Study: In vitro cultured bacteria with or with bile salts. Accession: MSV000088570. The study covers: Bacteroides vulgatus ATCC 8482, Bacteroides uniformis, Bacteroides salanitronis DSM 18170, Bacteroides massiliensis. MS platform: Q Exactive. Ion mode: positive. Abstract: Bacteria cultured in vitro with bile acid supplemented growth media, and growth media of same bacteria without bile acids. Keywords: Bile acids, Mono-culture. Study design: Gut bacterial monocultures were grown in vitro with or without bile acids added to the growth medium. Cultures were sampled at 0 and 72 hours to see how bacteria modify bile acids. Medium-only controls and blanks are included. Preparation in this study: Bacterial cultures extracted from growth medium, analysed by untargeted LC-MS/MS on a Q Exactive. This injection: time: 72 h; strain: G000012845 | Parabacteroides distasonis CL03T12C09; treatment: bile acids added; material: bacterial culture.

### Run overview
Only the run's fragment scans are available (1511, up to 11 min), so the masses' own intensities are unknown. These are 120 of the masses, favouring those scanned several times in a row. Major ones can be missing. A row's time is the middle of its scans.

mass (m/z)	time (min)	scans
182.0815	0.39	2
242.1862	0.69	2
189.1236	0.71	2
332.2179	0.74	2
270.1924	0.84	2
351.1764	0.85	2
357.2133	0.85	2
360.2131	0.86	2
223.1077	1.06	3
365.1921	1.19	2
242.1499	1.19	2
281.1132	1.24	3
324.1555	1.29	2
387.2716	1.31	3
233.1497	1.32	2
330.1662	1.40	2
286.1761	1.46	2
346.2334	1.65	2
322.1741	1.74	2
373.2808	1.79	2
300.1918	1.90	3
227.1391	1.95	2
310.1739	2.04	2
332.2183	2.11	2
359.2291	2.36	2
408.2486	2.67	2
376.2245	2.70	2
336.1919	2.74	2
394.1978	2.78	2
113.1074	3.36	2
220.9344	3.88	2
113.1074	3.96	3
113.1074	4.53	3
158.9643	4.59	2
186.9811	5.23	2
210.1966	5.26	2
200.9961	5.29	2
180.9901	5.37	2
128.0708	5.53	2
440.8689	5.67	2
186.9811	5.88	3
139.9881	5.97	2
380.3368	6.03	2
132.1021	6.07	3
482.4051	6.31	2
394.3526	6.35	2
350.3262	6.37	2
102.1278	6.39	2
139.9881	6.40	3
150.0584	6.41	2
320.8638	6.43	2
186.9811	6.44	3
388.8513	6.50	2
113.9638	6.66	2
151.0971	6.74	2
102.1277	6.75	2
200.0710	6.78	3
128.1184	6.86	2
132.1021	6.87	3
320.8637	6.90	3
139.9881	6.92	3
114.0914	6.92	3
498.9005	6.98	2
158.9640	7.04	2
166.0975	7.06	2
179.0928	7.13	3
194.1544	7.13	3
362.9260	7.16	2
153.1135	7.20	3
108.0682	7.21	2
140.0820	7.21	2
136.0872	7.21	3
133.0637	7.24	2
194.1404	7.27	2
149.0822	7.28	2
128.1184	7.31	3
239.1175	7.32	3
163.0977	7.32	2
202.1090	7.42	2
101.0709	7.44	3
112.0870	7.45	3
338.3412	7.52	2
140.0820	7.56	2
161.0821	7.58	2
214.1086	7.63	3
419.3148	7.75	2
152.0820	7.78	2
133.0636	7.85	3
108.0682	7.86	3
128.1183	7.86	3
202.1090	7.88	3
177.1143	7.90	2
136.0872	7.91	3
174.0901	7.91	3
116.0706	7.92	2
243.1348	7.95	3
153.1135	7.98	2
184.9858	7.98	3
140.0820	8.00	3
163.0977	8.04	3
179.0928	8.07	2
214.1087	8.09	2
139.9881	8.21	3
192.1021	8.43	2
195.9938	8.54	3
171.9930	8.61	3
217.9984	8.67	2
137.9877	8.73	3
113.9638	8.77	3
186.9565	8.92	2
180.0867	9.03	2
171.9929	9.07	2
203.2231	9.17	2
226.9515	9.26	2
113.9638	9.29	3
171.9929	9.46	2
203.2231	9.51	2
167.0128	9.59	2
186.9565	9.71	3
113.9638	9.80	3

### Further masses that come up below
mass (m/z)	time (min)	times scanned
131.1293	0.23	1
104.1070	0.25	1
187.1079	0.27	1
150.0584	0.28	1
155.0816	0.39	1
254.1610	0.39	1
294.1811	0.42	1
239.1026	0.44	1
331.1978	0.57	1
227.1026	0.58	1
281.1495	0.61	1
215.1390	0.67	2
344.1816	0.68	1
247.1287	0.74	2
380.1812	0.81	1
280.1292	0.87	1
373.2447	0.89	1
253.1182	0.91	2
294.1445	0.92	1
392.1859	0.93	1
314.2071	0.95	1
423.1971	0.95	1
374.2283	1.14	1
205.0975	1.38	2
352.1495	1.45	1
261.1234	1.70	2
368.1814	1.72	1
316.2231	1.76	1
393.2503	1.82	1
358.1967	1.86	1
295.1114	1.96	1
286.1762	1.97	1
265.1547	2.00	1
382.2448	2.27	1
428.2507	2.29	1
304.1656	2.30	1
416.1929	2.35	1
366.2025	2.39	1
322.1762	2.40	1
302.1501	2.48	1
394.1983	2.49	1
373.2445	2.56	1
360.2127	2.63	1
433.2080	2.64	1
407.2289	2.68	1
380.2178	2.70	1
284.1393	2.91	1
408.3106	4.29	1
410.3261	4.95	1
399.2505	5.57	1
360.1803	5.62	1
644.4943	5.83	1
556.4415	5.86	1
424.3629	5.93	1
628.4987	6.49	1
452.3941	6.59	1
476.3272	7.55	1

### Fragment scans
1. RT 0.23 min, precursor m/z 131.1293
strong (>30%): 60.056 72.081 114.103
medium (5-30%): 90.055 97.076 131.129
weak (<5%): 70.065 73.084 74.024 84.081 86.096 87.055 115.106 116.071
Putatively Agmatine (C5H14N4, [M+H]+): C(CN)CCNC(=N)N. Belongs to Organonitrogen compounds.
Fragment ions:
- 72.081: C4H10N+
- 114.103: C5H12N3+
- 131.129: C5H15N4+ (precursor)

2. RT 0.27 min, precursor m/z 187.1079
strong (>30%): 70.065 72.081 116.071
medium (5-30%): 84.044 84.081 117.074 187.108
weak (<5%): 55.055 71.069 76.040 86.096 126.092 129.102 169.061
[M+H]+ of C8H14N2O3; probably Alanyl-proline, CC(N)C(=O)N1CCCC1C(=O)O or a near isomer. (p = 0.77). Class: Carboxylic acids and derivatives.
Fragment ions:
- 70.065: C4H8N+
- 72.081: C4H10N+
- 84.044: C4H6NO+
- 84.081: C5H10N+
- 116.071: C5H10NO2+
- 187.108: C8H15N2O3+ (precursor)

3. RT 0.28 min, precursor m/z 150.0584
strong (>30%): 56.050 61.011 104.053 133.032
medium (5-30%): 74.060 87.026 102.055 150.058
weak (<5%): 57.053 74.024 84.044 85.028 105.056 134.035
Level 2: Methionine | C5H11NO2S | [M+H]+ | CSCCC(N)C(=O)O. (Organic acids and derivatives > Carboxylic acids and derivatives).
Fragment ions:
- 56.050: C3H6N+
- 61.011: C2H5S+
- 74.024: C2H4NO2+
- 74.060: C3H8NO+
- 84.044: C4H6NO+
- 85.028: C4H5O2+
- 87.026: C4H7S+
- 102.055: C4H8NO2+
- 104.053: C4H10NS+
- 133.032: C5H9O2S+
- 150.058: C5H12NO2S+ (precursor)

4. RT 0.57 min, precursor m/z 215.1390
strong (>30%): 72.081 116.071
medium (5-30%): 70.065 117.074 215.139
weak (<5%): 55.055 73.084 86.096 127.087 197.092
[M+H]+ of Valylproline (C10H18N2O3); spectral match. CC(C)C(N)C(=O)N1CCCC1C(=O)O. Belongs to Organic acids and derivatives / Carboxylic acids and derivatives.
Fragment ions:
- 55.055: C4H7+
- 70.065: C4H8N+ pyrrolinium (proline/pyrrolidine immonium)
- 72.081: C4H10N+ valine immonium
- 86.096: C5H12N+
- 116.071: C5H10NO2+
- 127.087: C6H11N2O+
- 215.139: C10H19N2O3+ (precursor)

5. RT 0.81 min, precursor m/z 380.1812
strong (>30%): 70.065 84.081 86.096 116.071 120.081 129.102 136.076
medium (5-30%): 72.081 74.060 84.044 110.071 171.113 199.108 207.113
[M+H]+ of C18H25N3O6; a weak lead is Tyr-Thr-Pro, CC(O)C(NC(=O)C(N)Cc1ccc(O)cc1)C(=O)N1CCCC1C(=O)O or something close to it. (p = 0.52). Class: Carboxylic acids and derivatives.
Candidates for C18H25N3O6 [M+H]+, with the chance of each:
- Tyr-Thr-Pro, CC(O)C(NC(=O)C(N)Cc1ccc(O)cc1)C(=O)N1CCCC1C(=O)O: 0.11
- none of these: 0.89
Fragment ions:
- 70.065: C4H8N+
- 72.081: C4H10N+
- 74.060: C3H8NO+
- 84.044: C4H6NO+
- 84.081: C5H10N+
- 86.096: C5H12N+
- 110.071: C5H8N3+
- 116.071: C5H10NO2+
- 120.081: C8H10N+
- 129.102: C6H13N2O+
- 136.076: C8H10NO+
- 171.113: C8H15N2O2+
- 199.108: C9H15N2O3+
- 207.113: C11H15N2O2+

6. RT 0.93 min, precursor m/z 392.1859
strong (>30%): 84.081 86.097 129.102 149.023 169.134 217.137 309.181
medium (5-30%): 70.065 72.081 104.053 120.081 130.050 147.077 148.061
[M+H]+ of C16H29N3O6S; a weak lead is Leu-Met-Glu, CSCCC(NC(=O)C(N)CC(C)C)C(=O)NC(CCC(=O)O)C(=O)O or something close to it. (p = 0.52).
Candidates for C16H29N3O6S [M+H]+, with the chance of each:
- Leu-Met-Glu, CSCCC(NC(=O)C(N)CC(C)C)C(=O)NC(CCC(=O)O)C(=O)O: 0.14
- none of these: 0.86
Fragment ions:
- 70.065: C4H8N+
- 72.081: C4H10N+
- 84.081: C5H10N+
- 86.097: C5H12N+
- 104.053: C4H10NS+
- 120.081: C8H10N+
- 129.102: C6H13N2O+
- 130.050: C5H8NO3+
- 147.077: C5H11N2O3+
- 148.061: C5H10NO4+
- 149.023: C8H5O3+
- 169.134: C9H17N2O+
- 217.137: C10H21N2OS+
- 309.181: C16H25N2O4+

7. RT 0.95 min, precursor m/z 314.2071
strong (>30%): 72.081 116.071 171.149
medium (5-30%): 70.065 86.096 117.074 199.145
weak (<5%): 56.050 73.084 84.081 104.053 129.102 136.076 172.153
[M+H]+ of C15H27N3O4; a weak lead is Val-Val-Pro, CC(C)C(N)C(=O)NC(C(=O)N1CCCC1C(=O)O)C(C)C or something close to it. (p = 0.61). Class: Carboxylic acids and derivatives.
Fragment ions:
- 70.065: C4H8N+
- 72.081: C4H10N+
- 86.096: C5H12N+
- 116.071: C5H10NO2+
- 171.149: C9H19N2O+
- 199.145: C10H19N2O2+

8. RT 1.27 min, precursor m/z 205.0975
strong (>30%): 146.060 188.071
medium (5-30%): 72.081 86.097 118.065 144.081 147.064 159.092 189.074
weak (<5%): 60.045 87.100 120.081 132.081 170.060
Tryptophan, C11H12N2O2, [M+H]+, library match (level 2). SMILES NC(Cc1c[nH]c2ccccc12)C(=O)O The isomer O=C(O)CNCc1c[nH]c2ccccc12 fits about as well. (Indoles and derivatives).
Fragment ions:
- 118.065: C8H8N+
- 132.081: C9H10N+
- 144.081: C10H10N+
- 146.060: C9H8NO+
- 159.092: C10H11N2+
- 170.060: C11H8NO+
- 188.071: C11H10NO2+

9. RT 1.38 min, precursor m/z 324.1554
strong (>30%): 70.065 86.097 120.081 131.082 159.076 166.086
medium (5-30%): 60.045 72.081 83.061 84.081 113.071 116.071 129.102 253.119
[M+H]+ of C15H21N3O5; probably Ala-Ser-Phe, CC(N)C(=O)NC(CO)C(=O)NC(Cc1ccccc1)C(=O)O or a near isomer. (p = 0.75). Class: Polypeptides.
Fragment ions:
- 60.045: C2H6NO+
- 70.065: C4H8N+
- 72.081: C4H10N+
- 83.061: C4H7N2+
- 84.081: C5H10N+
- 86.097: C5H12N+
- 113.071: C5H9N2O+
- 116.071: C5H10NO2+
- 120.081: C8H10N+
- 129.102: C6H13N2O+
- 131.082: C5H11N2O2+
- 159.076: C6H11N2O3+
- 166.086: C9H12NO2+
- 253.119: C12H17N2O4+

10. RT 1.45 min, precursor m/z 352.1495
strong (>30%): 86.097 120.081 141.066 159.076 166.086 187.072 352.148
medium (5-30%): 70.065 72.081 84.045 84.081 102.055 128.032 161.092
[M+H]+ of C16H21N3O6; a weak lead is Ala-Asp-Phe, CC(N)C(=O)NC(CC(=O)O)C(=O)NC(Cc1ccccc1)C(=O)O or something close to it. (p = 0.62).
Fragment ions:
- 70.065: C4H8N+
- 72.081: C4H10N+
- 84.045: C4H6NO+
- 84.081: C5H10N+
- 86.097: C5H12N+
- 102.055: C4H8NO2+
- 120.081: C8H10N+
- 141.066: C6H9N2O2+
- 159.076: C6H11N2O3+
- 161.092: C6H13N2O3+
- 166.086: C9H12NO2+
- 187.072: C7H11N2O4+
- 352.148: C16H22N3O6+ (precursor)

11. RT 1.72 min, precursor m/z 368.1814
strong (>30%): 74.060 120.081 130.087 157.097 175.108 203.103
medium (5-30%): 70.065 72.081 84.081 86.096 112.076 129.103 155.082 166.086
[M+H]+ of C17H25N3O6; a weak lead is Thr-Thr-Phe, CC(O)C(N)C(=O)NC(C(=O)NC(Cc1ccccc1)C(=O)O)C(C)O or something close to it. (p = 0.67). Class: Polypeptides.
Fragment ions:
- 70.065: C4H8N+
- 72.081: C4H10N+
- 74.060: C3H8NO+
- 84.081: C5H10N+
- 86.096: C5H12N+
- 112.076: C6H10NO+
- 120.081: C8H10N+
- 129.103: C6H13N2O+
- 130.087: C6H12NO2+
- 155.082: C7H11N2O2+
- 157.097: C7H13N2O2+
- 166.086: C9H12NO2+
- 175.108: C7H15N2O3+
- 203.103: C8H15N2O4+

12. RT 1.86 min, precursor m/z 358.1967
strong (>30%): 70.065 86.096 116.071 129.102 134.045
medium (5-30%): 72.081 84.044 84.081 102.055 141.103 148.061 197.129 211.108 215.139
[M+H]+ of C16H27N3O6; a weak lead is Ile-Glu-Pro, CCC(C)C(N)C(=O)NC(CCC(=O)O)C(=O)N1CCCC1C(=O)O or something close to it. (p = 0.51). Class: Carboxylic acids and derivatives.
Fragment ions:
- 70.065: C4H8N+
- 72.081: C4H10N+
- 84.044: C4H6NO+
- 84.081: C5H10N+
- 86.096: C5H12N+
- 102.055: C4H8NO2+
- 116.071: C5H10NO2+
- 129.102: C6H13N2O+
- 134.045: C4H8NO4+
- 141.103: C7H13N2O+
- 148.061: C5H10NO4+
- 197.129: C10H17N2O2+
- 211.108: C10H15N2O3+
- 215.139: C10H19N2O3+

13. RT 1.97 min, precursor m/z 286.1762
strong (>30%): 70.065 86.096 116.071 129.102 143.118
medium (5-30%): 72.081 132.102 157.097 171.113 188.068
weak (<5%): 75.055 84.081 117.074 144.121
[M+H]+ of C13H23N3O4; a weak lead is Gly-Ile-Pro, CCC(C)C(NC(=O)CN)C(=O)N1CCCC1C(=O)O or something close to it. (p = 0.51). Class: Carboxylic acids and derivatives.
Fragment ions:
- 70.065: C4H8N+
- 72.081: C4H10N+
- 84.081: C5H10N+
- 86.096: C5H12N+
- 116.071: C5H10NO2+
- 129.102: C6H13N2O+
- 132.102: C6H14NO2+
- 143.118: C7H15N2O+
- 157.097: C7H13N2O2+
- 171.113: C8H15N2O2+

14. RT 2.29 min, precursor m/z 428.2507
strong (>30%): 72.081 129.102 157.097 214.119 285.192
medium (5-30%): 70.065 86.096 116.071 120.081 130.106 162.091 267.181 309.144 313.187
[M+H]+ of C19H33N5O6; a weak lead is CC(C)C(NC(=O)CN)C(=O)NCC(=O)NC(C(=O)N1CCCC1C(=O)O)C(C)C or something close to it. (p = 0.59). Class: Polypeptides.
Fragment ions:
- 70.065: C4H8N+
- 72.081: C4H10N+
- 86.096: C5H12N+
- 116.071: C5H10NO2+
- 120.081: C8H10N+
- 129.102: C6H13N2O+
- 157.097: C7H13N2O2+
- 162.091: C10H12NO+
- 214.119: C9H16N3O3+
- 285.192: C13H25N4O3+
- 309.144: C15H21N2O5+
- 313.187: C14H25N4O4+

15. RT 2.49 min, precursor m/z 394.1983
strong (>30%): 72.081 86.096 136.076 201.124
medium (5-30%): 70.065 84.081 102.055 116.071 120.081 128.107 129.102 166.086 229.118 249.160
[M+H]+ of C19H27N3O6; a weak lead is Glu-Val-Phe, CC(C)C(NC(=O)C(N)CCC(=O)O)C(=O)NC(Cc1ccccc1)C(=O)O or something close to it. (p = 0.53).
Fragment ions:
- 70.065: C4H8N+
- 72.081: C4H10N+
- 84.081: C5H10N+
- 86.096: C5H12N+
- 102.055: C4H8NO2+
- 116.071: C5H10NO2+
- 120.081: C8H10N+
- 128.107: C7H14NO+
- 129.102: C6H13N2O+
- 136.076: C8H10NO+
- 166.086: C9H12NO2+
- 201.124: C9H17N2O3+
- 229.118: C10H17N2O4+
- 249.160: C14H21N2O2+

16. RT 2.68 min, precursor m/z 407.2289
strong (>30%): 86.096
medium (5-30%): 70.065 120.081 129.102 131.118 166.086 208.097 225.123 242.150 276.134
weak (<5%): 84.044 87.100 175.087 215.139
[M+H]+ of C20H30N4O5; a weak lead is Leu-Gln-Phe, CC(C)CC(N)C(=O)NC(CCC(N)=O)C(=O)NC(Cc1ccccc1)C(=O)O or something close to it. (p = 0.52). Class: Polypeptides.
Fragment ions:
- 70.065: C4H8N+
- 84.044: C4H6NO+
- 86.096: C5H12N+
- 120.081: C8H10N+
- 129.102: C6H13N2O+
- 131.118: C6H15N2O+
- 166.086: C9H12NO2+
- 175.087: C10H11N2O+
- 208.097: C11H14NO3+
- 215.139: C10H19N2O3+
- 225.123: C11H17N2O3+
- 242.150: C11H20N3O3+
- 276.134: C14H18N3O3+

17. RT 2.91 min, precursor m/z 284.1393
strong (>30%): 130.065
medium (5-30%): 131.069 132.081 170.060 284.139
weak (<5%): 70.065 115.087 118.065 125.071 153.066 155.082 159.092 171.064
[M+H]+, C16H17N3O2, N1C(=O)C2CCCN2C(=O)C1Cc1c[nH]c2ccccc12, cyclo(L-Trp-L-Pro) [level 2]. Class: Organic acids and derivatives > Carboxylic acids and derivatives.
Fragment ions:
- 115.087: C5H11N2O+
- 118.065: C8H8N+
- 125.071: C6H9N2O+
- 130.065: C9H8N+ indolylmethyl (quinolinium)
- 132.081: C9H10N+
- 153.066: C7H9N2O2+
- 155.082: C7H11N2O2+
- 159.092: C10H11N2+ tryptophan immonium
- 170.060: C11H8NO+
- 284.139: C16H18N3O2+ (precursor)

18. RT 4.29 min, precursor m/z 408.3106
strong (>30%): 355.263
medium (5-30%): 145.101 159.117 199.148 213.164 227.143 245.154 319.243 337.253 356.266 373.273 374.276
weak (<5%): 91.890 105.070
[M+NH4]+ of C24H38O4; a weak lead is 7alpha-hydroxy-3-oxo-5beta-cholan-24-oate, CC(CCC(=O)O)C1CCC2C3C(O)CC4CC(=O)CCC4(C)C3CCC12C or something close to it. (p = 0.68). Class: Steroids and steroid derivatives.
Fragment ions:
- 105.070: C8H9+
- 145.101: C11H13+
- 159.117: C12H15+
- 199.148: C15H19+
- 213.164: C16H21+
- 319.243: C24H31+
- 337.253: C24H33O+
- 355.263: C24H35O2+
- 373.273: C24H37O3+

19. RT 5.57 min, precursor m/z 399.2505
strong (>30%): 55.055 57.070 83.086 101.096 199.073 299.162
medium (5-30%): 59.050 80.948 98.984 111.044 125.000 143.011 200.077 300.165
Best structure, with high confidence: Tri(butoxyethyl)phosphate, CCCCOCCOP(=O)(OCCOCCCC)OCCOCCCC (C18H39O7P, [M+H]+). (p = 0.96). Class: Organic phosphoric acids and derivatives.
Candidates for C18H39O7P [M+H]+, with the chance of each:
- Tri(butoxyethyl)phosphate, CCCCOCCOP(=O)(OCCOCCCC)OCCOCCCC: 0.96
- none of these: 0.04
Fragment ions:
- 55.055: C4H7+
- 57.070: C4H9+
- 59.050: C3H7O+
- 83.086: C6H11+
- 98.984: H4O4P+
- 101.096: C6H13O+
- 111.044: C6H7O2+
- 125.000: C2H6O4P+
- 143.011: C2H8O5P+
- 199.073: C6H16O5P+
- 299.162: C12H28O6P+

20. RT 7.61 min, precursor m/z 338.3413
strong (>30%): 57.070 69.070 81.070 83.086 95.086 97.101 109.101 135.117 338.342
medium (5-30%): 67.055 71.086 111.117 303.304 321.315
[M+H]+ of FA 22:1 amide, C22H43NO; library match, given at the level the spectrum supports. Belongs to fatty acid amide.
Fragment ions:
- 57.070: C4H9+
- 67.055: C5H7+
- 69.070: C5H9+
- 71.086: C5H11+
- 81.070: C6H9+
- 83.086: C6H11+
- 95.086: C7H11+
- 97.101: C7H13+
- 109.101: C8H13+
- 111.117: C8H15+
- 135.117: C10H15+
- 303.304: C22H39+
- 321.315: C22H41O+
- 338.342: C22H44NO+ (precursor)

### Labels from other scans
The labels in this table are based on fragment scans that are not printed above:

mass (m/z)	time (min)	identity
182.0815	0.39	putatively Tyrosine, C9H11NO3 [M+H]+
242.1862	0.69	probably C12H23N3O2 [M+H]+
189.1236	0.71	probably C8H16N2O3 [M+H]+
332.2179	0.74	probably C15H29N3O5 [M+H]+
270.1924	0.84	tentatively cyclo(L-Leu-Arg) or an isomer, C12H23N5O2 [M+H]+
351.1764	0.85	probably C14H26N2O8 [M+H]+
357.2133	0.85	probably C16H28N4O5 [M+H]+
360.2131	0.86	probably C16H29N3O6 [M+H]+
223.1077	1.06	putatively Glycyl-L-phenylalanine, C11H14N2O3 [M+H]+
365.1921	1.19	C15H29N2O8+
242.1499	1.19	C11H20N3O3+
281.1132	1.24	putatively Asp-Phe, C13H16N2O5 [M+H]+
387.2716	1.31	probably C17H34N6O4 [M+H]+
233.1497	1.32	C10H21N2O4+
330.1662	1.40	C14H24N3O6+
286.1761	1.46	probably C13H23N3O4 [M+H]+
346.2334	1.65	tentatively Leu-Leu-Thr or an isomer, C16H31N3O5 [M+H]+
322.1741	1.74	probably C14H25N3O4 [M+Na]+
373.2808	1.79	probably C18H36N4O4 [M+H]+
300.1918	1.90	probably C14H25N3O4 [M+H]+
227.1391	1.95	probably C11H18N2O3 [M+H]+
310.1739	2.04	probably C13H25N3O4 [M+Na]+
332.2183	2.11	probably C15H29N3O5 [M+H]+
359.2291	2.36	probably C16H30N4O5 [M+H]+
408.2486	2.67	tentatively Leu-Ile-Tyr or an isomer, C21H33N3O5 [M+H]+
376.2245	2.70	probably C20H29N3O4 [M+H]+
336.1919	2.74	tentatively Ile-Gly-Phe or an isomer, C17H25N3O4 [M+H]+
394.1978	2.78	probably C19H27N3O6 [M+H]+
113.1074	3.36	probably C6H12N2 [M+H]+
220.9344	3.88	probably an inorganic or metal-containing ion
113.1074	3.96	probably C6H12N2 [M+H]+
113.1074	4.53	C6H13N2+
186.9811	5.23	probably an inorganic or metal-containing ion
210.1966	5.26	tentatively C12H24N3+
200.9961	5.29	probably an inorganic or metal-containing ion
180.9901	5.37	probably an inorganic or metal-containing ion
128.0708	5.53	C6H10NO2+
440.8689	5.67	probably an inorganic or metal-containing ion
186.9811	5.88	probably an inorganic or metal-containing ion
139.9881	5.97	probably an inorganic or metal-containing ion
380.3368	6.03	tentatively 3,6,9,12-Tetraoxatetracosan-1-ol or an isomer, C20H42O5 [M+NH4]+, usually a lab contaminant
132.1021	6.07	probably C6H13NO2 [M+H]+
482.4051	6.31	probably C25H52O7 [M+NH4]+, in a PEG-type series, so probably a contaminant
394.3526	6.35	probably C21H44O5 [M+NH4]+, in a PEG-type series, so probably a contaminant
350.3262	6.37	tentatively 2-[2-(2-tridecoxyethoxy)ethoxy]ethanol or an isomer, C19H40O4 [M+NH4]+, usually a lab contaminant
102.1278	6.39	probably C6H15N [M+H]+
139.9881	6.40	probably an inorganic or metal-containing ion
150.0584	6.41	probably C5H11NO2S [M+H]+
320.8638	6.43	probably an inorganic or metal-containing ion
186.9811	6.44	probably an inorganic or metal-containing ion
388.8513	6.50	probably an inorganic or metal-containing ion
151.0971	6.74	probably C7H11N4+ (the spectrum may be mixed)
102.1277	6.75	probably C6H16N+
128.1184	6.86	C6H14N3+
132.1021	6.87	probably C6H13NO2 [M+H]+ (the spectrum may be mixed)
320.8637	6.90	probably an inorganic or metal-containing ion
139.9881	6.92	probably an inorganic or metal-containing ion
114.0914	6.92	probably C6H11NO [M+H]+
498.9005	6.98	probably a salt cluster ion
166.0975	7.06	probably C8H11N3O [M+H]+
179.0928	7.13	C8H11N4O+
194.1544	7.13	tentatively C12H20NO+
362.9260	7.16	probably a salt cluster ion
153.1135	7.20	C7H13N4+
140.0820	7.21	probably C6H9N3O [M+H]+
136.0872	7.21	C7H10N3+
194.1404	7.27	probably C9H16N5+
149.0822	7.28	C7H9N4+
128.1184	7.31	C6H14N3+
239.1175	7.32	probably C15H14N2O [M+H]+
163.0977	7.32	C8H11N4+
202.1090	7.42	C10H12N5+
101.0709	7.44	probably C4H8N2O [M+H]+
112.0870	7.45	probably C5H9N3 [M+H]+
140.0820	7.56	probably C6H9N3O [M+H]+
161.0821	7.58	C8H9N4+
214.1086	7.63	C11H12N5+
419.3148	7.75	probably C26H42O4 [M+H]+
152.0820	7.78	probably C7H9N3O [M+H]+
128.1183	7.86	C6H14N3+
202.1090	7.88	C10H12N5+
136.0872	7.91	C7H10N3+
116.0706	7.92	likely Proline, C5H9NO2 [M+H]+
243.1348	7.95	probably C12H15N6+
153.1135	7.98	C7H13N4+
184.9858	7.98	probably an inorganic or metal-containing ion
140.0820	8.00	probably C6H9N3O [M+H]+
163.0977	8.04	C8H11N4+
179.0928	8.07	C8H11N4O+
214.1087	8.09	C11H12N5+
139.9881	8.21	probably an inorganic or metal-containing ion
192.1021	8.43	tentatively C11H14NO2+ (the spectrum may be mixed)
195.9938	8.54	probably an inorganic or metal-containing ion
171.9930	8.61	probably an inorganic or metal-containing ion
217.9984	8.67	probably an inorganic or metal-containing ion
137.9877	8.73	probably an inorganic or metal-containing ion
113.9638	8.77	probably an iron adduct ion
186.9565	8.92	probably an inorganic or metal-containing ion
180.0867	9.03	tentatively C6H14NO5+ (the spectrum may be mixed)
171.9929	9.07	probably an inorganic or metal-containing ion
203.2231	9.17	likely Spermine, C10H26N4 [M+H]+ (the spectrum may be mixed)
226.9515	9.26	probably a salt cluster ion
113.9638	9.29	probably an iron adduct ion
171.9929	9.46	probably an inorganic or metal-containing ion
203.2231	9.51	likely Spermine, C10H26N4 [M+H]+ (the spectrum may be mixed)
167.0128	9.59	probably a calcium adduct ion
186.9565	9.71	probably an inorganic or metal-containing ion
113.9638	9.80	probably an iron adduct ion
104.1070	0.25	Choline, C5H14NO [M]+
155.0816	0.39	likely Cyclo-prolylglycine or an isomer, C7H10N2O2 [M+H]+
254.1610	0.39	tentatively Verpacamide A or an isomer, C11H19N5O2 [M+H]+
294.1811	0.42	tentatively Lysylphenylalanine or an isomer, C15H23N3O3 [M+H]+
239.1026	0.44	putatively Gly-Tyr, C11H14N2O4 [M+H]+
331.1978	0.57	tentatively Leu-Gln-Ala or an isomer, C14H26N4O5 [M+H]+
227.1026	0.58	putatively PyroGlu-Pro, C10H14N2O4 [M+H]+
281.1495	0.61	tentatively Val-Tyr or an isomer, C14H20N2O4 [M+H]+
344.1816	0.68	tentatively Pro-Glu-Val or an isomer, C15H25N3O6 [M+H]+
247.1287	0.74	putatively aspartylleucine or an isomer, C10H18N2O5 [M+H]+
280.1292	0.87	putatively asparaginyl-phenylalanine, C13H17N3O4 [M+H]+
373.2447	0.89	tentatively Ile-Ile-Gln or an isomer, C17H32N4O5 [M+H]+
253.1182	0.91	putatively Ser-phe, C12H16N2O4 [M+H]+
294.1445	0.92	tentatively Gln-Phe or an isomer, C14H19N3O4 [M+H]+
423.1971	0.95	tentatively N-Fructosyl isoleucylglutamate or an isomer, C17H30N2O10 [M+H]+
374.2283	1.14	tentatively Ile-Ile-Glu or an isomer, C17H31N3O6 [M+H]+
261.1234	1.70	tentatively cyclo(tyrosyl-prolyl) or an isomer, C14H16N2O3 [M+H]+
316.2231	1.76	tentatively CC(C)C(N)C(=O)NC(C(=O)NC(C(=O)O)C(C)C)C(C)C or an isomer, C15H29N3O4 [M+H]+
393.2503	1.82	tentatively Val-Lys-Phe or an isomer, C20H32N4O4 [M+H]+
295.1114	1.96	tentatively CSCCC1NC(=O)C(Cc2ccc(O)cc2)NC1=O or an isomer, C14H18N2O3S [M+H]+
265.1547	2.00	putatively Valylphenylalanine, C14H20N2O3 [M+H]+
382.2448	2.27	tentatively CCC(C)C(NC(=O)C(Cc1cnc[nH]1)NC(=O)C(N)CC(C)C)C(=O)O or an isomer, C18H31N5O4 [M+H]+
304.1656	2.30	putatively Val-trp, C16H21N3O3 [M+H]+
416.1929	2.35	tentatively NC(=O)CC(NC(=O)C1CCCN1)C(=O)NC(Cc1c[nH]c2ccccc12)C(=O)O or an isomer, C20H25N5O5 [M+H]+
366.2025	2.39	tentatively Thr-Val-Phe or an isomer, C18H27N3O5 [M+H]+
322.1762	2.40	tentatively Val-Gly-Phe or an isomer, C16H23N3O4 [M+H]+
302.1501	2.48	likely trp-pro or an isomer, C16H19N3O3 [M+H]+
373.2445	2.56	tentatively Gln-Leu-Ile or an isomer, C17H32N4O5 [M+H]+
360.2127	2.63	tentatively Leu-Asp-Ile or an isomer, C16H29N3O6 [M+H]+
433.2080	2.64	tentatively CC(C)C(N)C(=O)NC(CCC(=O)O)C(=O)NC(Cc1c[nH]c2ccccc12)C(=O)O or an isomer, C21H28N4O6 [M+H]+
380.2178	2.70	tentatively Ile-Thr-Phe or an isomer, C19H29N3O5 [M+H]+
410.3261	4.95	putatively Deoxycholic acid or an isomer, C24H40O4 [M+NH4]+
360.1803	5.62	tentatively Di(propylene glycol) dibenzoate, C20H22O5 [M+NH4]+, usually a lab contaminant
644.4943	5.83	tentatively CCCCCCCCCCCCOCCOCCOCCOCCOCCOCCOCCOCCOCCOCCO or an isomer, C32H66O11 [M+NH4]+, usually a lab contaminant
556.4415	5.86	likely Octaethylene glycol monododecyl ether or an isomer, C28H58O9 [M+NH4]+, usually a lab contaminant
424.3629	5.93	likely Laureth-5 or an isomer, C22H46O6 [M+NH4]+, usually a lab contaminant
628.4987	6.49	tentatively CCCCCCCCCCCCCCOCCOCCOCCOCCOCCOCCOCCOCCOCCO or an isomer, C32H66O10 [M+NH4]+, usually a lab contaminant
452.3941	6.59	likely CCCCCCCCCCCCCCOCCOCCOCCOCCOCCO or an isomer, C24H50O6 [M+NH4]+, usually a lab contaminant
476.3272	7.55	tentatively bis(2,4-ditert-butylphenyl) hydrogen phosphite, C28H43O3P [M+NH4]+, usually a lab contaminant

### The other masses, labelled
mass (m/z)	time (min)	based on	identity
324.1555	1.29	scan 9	likely Ala-Ser-Phe or an isomer, C15H21N3O5 [M+H]+
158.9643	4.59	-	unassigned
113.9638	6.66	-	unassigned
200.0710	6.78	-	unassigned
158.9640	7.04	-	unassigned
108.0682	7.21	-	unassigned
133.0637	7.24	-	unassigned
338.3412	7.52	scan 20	putatively FA 22:1 amide, C22H43NO [M+H]+, usually a lab contaminant
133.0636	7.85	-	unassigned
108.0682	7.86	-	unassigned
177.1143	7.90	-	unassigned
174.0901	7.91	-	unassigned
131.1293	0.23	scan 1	putatively Agmatine, C5H14N4 [M+H]+
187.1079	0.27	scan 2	likely Alanyl-proline or an isomer, C8H14N2O3 [M+H]+
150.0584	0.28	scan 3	putatively Methionine, C5H11NO2S [M+H]+
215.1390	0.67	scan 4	putatively Valylproline, C10H18N2O3 [M+H]+
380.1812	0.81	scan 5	tentatively Tyr-Thr-Pro or an isomer, C18H25N3O6 [M+H]+
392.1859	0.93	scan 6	tentatively Leu-Met-Glu or an isomer, C16H29N3O6S [M+H]+
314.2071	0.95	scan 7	tentatively Val-Val-Pro or an isomer, C15H27N3O4 [M+H]+
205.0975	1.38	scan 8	putatively Tryptophan or an isomer, C11H12N2O2 [M+H]+
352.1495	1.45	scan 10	tentatively Ala-Asp-Phe or an isomer, C16H21N3O6 [M+H]+
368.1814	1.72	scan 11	tentatively Thr-Thr-Phe or an isomer, C17H25N3O6 [M+H]+
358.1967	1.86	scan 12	tentatively Ile-Glu-Pro or an isomer, C16H27N3O6 [M+H]+
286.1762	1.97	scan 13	tentatively Gly-Ile-Pro or an isomer, C13H23N3O4 [M+H]+
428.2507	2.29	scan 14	tentatively CC(C)C(NC(=O)CN)C(=O)NCC(=O)NC(C(=O)N1CCCC1C(=O)O)C(C)C or an isomer, C19H33N5O6 [M+H]+
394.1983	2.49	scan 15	tentatively Glu-Val-Phe or an isomer, C19H27N3O6 [M+H]+
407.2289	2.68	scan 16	tentatively Leu-Gln-Phe or an isomer, C20H30N4O5 [M+H]+
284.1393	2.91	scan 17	putatively cyclo(L-Trp-L-Pro), C16H17N3O2 [M+H]+
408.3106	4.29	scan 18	tentatively 7alpha-hydroxy-3-oxo-5beta-cholan-24-oate or an isomer, C24H38O4 [M+NH4]+
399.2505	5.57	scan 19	Tri(butoxyethyl)phosphate, C18H39O7P [M+H]+, usually a lab contaminant

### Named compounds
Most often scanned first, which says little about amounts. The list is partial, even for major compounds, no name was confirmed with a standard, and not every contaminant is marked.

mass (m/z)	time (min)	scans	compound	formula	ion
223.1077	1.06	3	putatively Glycyl-L-phenylalanine	C11H14N2O3	[M+H]+
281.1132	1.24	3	putatively Asp-Phe	C13H16N2O5	[M+H]+
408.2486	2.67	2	tentatively Leu-Ile-Tyr or an isomer	C21H33N3O5	[M+H]+
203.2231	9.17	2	likely Spermine (the spectrum may be mixed)	C10H26N4	[M+H]+
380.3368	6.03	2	tentatively 3,6,9,12-Tetraoxatetracosan-1-ol or an isomer, usually a lab contaminant	C20H42O5	[M+NH4]+
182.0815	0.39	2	putatively Tyrosine	C9H11NO3	[M+H]+
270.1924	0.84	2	tentatively cyclo(L-Leu-Arg) or an isomer	C12H23N5O2	[M+H]+
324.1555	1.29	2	likely Ala-Ser-Phe or an isomer	C15H21N3O5	[M+H]+
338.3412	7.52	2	putatively FA 22:1 amide, usually a lab contaminant	C22H43NO	[M+H]+
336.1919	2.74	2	tentatively Ile-Gly-Phe or an isomer	C17H25N3O4	[M+H]+
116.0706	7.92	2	likely Proline	C5H9NO2	[M+H]+
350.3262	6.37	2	tentatively 2-[2-(2-tridecoxyethoxy)ethoxy]ethanol or an isomer, usually a lab contaminant	C19H40O4	[M+NH4]+
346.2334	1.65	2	tentatively Leu-Leu-Thr or an isomer	C16H31N3O5	[M+H]+
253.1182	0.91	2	putatively Ser-phe	C12H16N2O4	[M+H]+
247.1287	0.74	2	putatively aspartylleucine or an isomer	C10H18N2O5	[M+H]+
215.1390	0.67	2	putatively Valylproline	C10H18N2O3	[M+H]+
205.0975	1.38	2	putatively Tryptophan or an isomer	C11H12N2O2	[M+H]+
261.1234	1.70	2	tentatively cyclo(tyrosyl-prolyl) or an isomer	C14H16N2O3	[M+H]+
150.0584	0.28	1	putatively Methionine	C5H11NO2S	[M+H]+
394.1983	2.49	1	tentatively Glu-Val-Phe or an isomer	C19H27N3O6	[M+H]+
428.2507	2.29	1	tentatively CC(C)C(NC(=O)CN)C(=O)NCC(=O)NC(C(=O)N1CCCC1C(=O)O)C(C)C or an isomer	C19H33N5O6	[M+H]+
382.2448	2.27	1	tentatively CCC(C)C(NC(=O)C(Cc1cnc[nH]1)NC(=O)C(N)CC(C)C)C(=O)O or an isomer	C18H31N5O4	[M+H]+
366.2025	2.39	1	tentatively Thr-Val-Phe or an isomer	C18H27N3O5	[M+H]+
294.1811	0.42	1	tentatively Lysylphenylalanine or an isomer	C15H23N3O3	[M+H]+
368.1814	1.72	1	tentatively Thr-Thr-Phe or an isomer	C17H25N3O6	[M+H]+
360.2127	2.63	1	tentatively Leu-Asp-Ile or an isomer	C16H29N3O6	[M+H]+
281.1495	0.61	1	tentatively Val-Tyr or an isomer	C14H20N2O4	[M+H]+
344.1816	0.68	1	tentatively Pro-Glu-Val or an isomer	C15H25N3O6	[M+H]+
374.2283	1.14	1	tentatively Ile-Ile-Glu or an isomer	C17H31N3O6	[M+H]+
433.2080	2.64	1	tentatively CC(C)C(N)C(=O)NC(CCC(=O)O)C(=O)NC(Cc1c[nH]c2ccccc12)C(=O)O or an isomer	C21H28N4O6	[M+H]+
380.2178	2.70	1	tentatively Ile-Thr-Phe or an isomer	C19H29N3O5	[M+H]+
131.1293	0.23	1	putatively Agmatine	C5H14N4	[M+H]+
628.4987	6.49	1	tentatively CCCCCCCCCCCCCCOCCOCCOCCOCCOCCOCCOCCOCCOCCO or an isomer, usually a lab contaminant	C32H66O10	[M+NH4]+
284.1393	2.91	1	putatively cyclo(L-Trp-L-Pro)	C16H17N3O2	[M+H]+
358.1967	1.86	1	tentatively Ile-Glu-Pro or an isomer	C16H27N3O6	[M+H]+
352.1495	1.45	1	tentatively Ala-Asp-Phe or an isomer	C16H21N3O6	[M+H]+
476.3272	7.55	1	tentatively bis(2,4-ditert-butylphenyl) hydrogen phosphite, usually a lab contaminant	C28H43O3P	[M+NH4]+
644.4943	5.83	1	tentatively CCCCCCCCCCCCOCCOCCOCCOCCOCCOCCOCCOCCOCCOCCO or an isomer, usually a lab contaminant	C32H66O11	[M+NH4]+
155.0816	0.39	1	likely Cyclo-prolylglycine or an isomer	C7H10N2O2	[M+H]+
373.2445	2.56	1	tentatively Gln-Leu-Ile or an isomer	C17H32N4O5	[M+H]+
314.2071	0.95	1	tentatively Val-Val-Pro or an isomer	C15H27N3O4	[M+H]+
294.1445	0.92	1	tentatively Gln-Phe or an isomer	C14H19N3O4	[M+H]+
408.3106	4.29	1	tentatively 7alpha-hydroxy-3-oxo-5beta-cholan-24-oate or an isomer	C24H38O4	[M+NH4]+
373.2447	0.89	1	tentatively Ile-Ile-Gln or an isomer	C17H32N4O5	[M+H]+
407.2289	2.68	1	tentatively Leu-Gln-Phe or an isomer	C20H30N4O5	[M+H]+
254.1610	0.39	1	tentatively Verpacamide A or an isomer	C11H19N5O2	[M+H]+
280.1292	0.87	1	putatively asparaginyl-phenylalanine	C13H17N3O4	[M+H]+
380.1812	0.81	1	tentatively Tyr-Thr-Pro or an isomer	C18H25N3O6	[M+H]+
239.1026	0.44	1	putatively Gly-Tyr	C11H14N2O4	[M+H]+
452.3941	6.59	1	likely CCCCCCCCCCCCCCOCCOCCOCCOCCOCCO or an isomer, usually a lab contaminant	C24H50O6	[M+NH4]+
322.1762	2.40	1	tentatively Val-Gly-Phe or an isomer	C16H23N3O4	[M+H]+
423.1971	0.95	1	tentatively N-Fructosyl isoleucylglutamate or an isomer	C17H30N2O10	[M+H]+
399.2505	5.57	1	Tri(butoxyethyl)phosphate, usually a lab contaminant	C18H39O7P	[M+H]+
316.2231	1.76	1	tentatively CC(C)C(N)C(=O)NC(C(=O)NC(C(=O)O)C(C)C)C(C)C or an isomer	C15H29N3O4	[M+H]+
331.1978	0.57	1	tentatively Leu-Gln-Ala or an isomer	C14H26N4O5	[M+H]+
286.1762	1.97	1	tentatively Gly-Ile-Pro or an isomer	C13H23N3O4	[M+H]+
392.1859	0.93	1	tentatively Leu-Met-Glu or an isomer	C16H29N3O6S	[M+H]+
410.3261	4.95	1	putatively Deoxycholic acid or an isomer	C24H40O4	[M+NH4]+
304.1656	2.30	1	putatively Val-trp	C16H21N3O3	[M+H]+
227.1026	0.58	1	putatively PyroGlu-Pro	C10H14N2O4	[M+H]+
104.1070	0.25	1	Choline	C5H14NO	[M]+
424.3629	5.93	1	likely Laureth-5 or an isomer, usually a lab contaminant	C22H46O6	[M+NH4]+
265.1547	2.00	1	putatively Valylphenylalanine	C14H20N2O3	[M+H]+
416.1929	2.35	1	tentatively NC(=O)CC(NC(=O)C1CCCN1)C(=O)NC(Cc1c[nH]c2ccccc12)C(=O)O or an isomer	C20H25N5O5	[M+H]+
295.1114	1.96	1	tentatively CSCCC1NC(=O)C(Cc2ccc(O)cc2)NC1=O or an isomer	C14H18N2O3S	[M+H]+
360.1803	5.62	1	tentatively Di(propylene glycol) dibenzoate, usually a lab contaminant	C20H22O5	[M+NH4]+
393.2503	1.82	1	tentatively Val-Lys-Phe or an isomer	C20H32N4O4	[M+H]+
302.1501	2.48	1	likely trp-pro or an isomer	C16H19N3O3	[M+H]+
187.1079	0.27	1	likely Alanyl-proline or an isomer	C8H14N2O3	[M+H]+
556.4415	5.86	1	likely Octaethylene glycol monododecyl ether or an isomer, usually a lab contaminant	C28H58O9	[M+NH4]+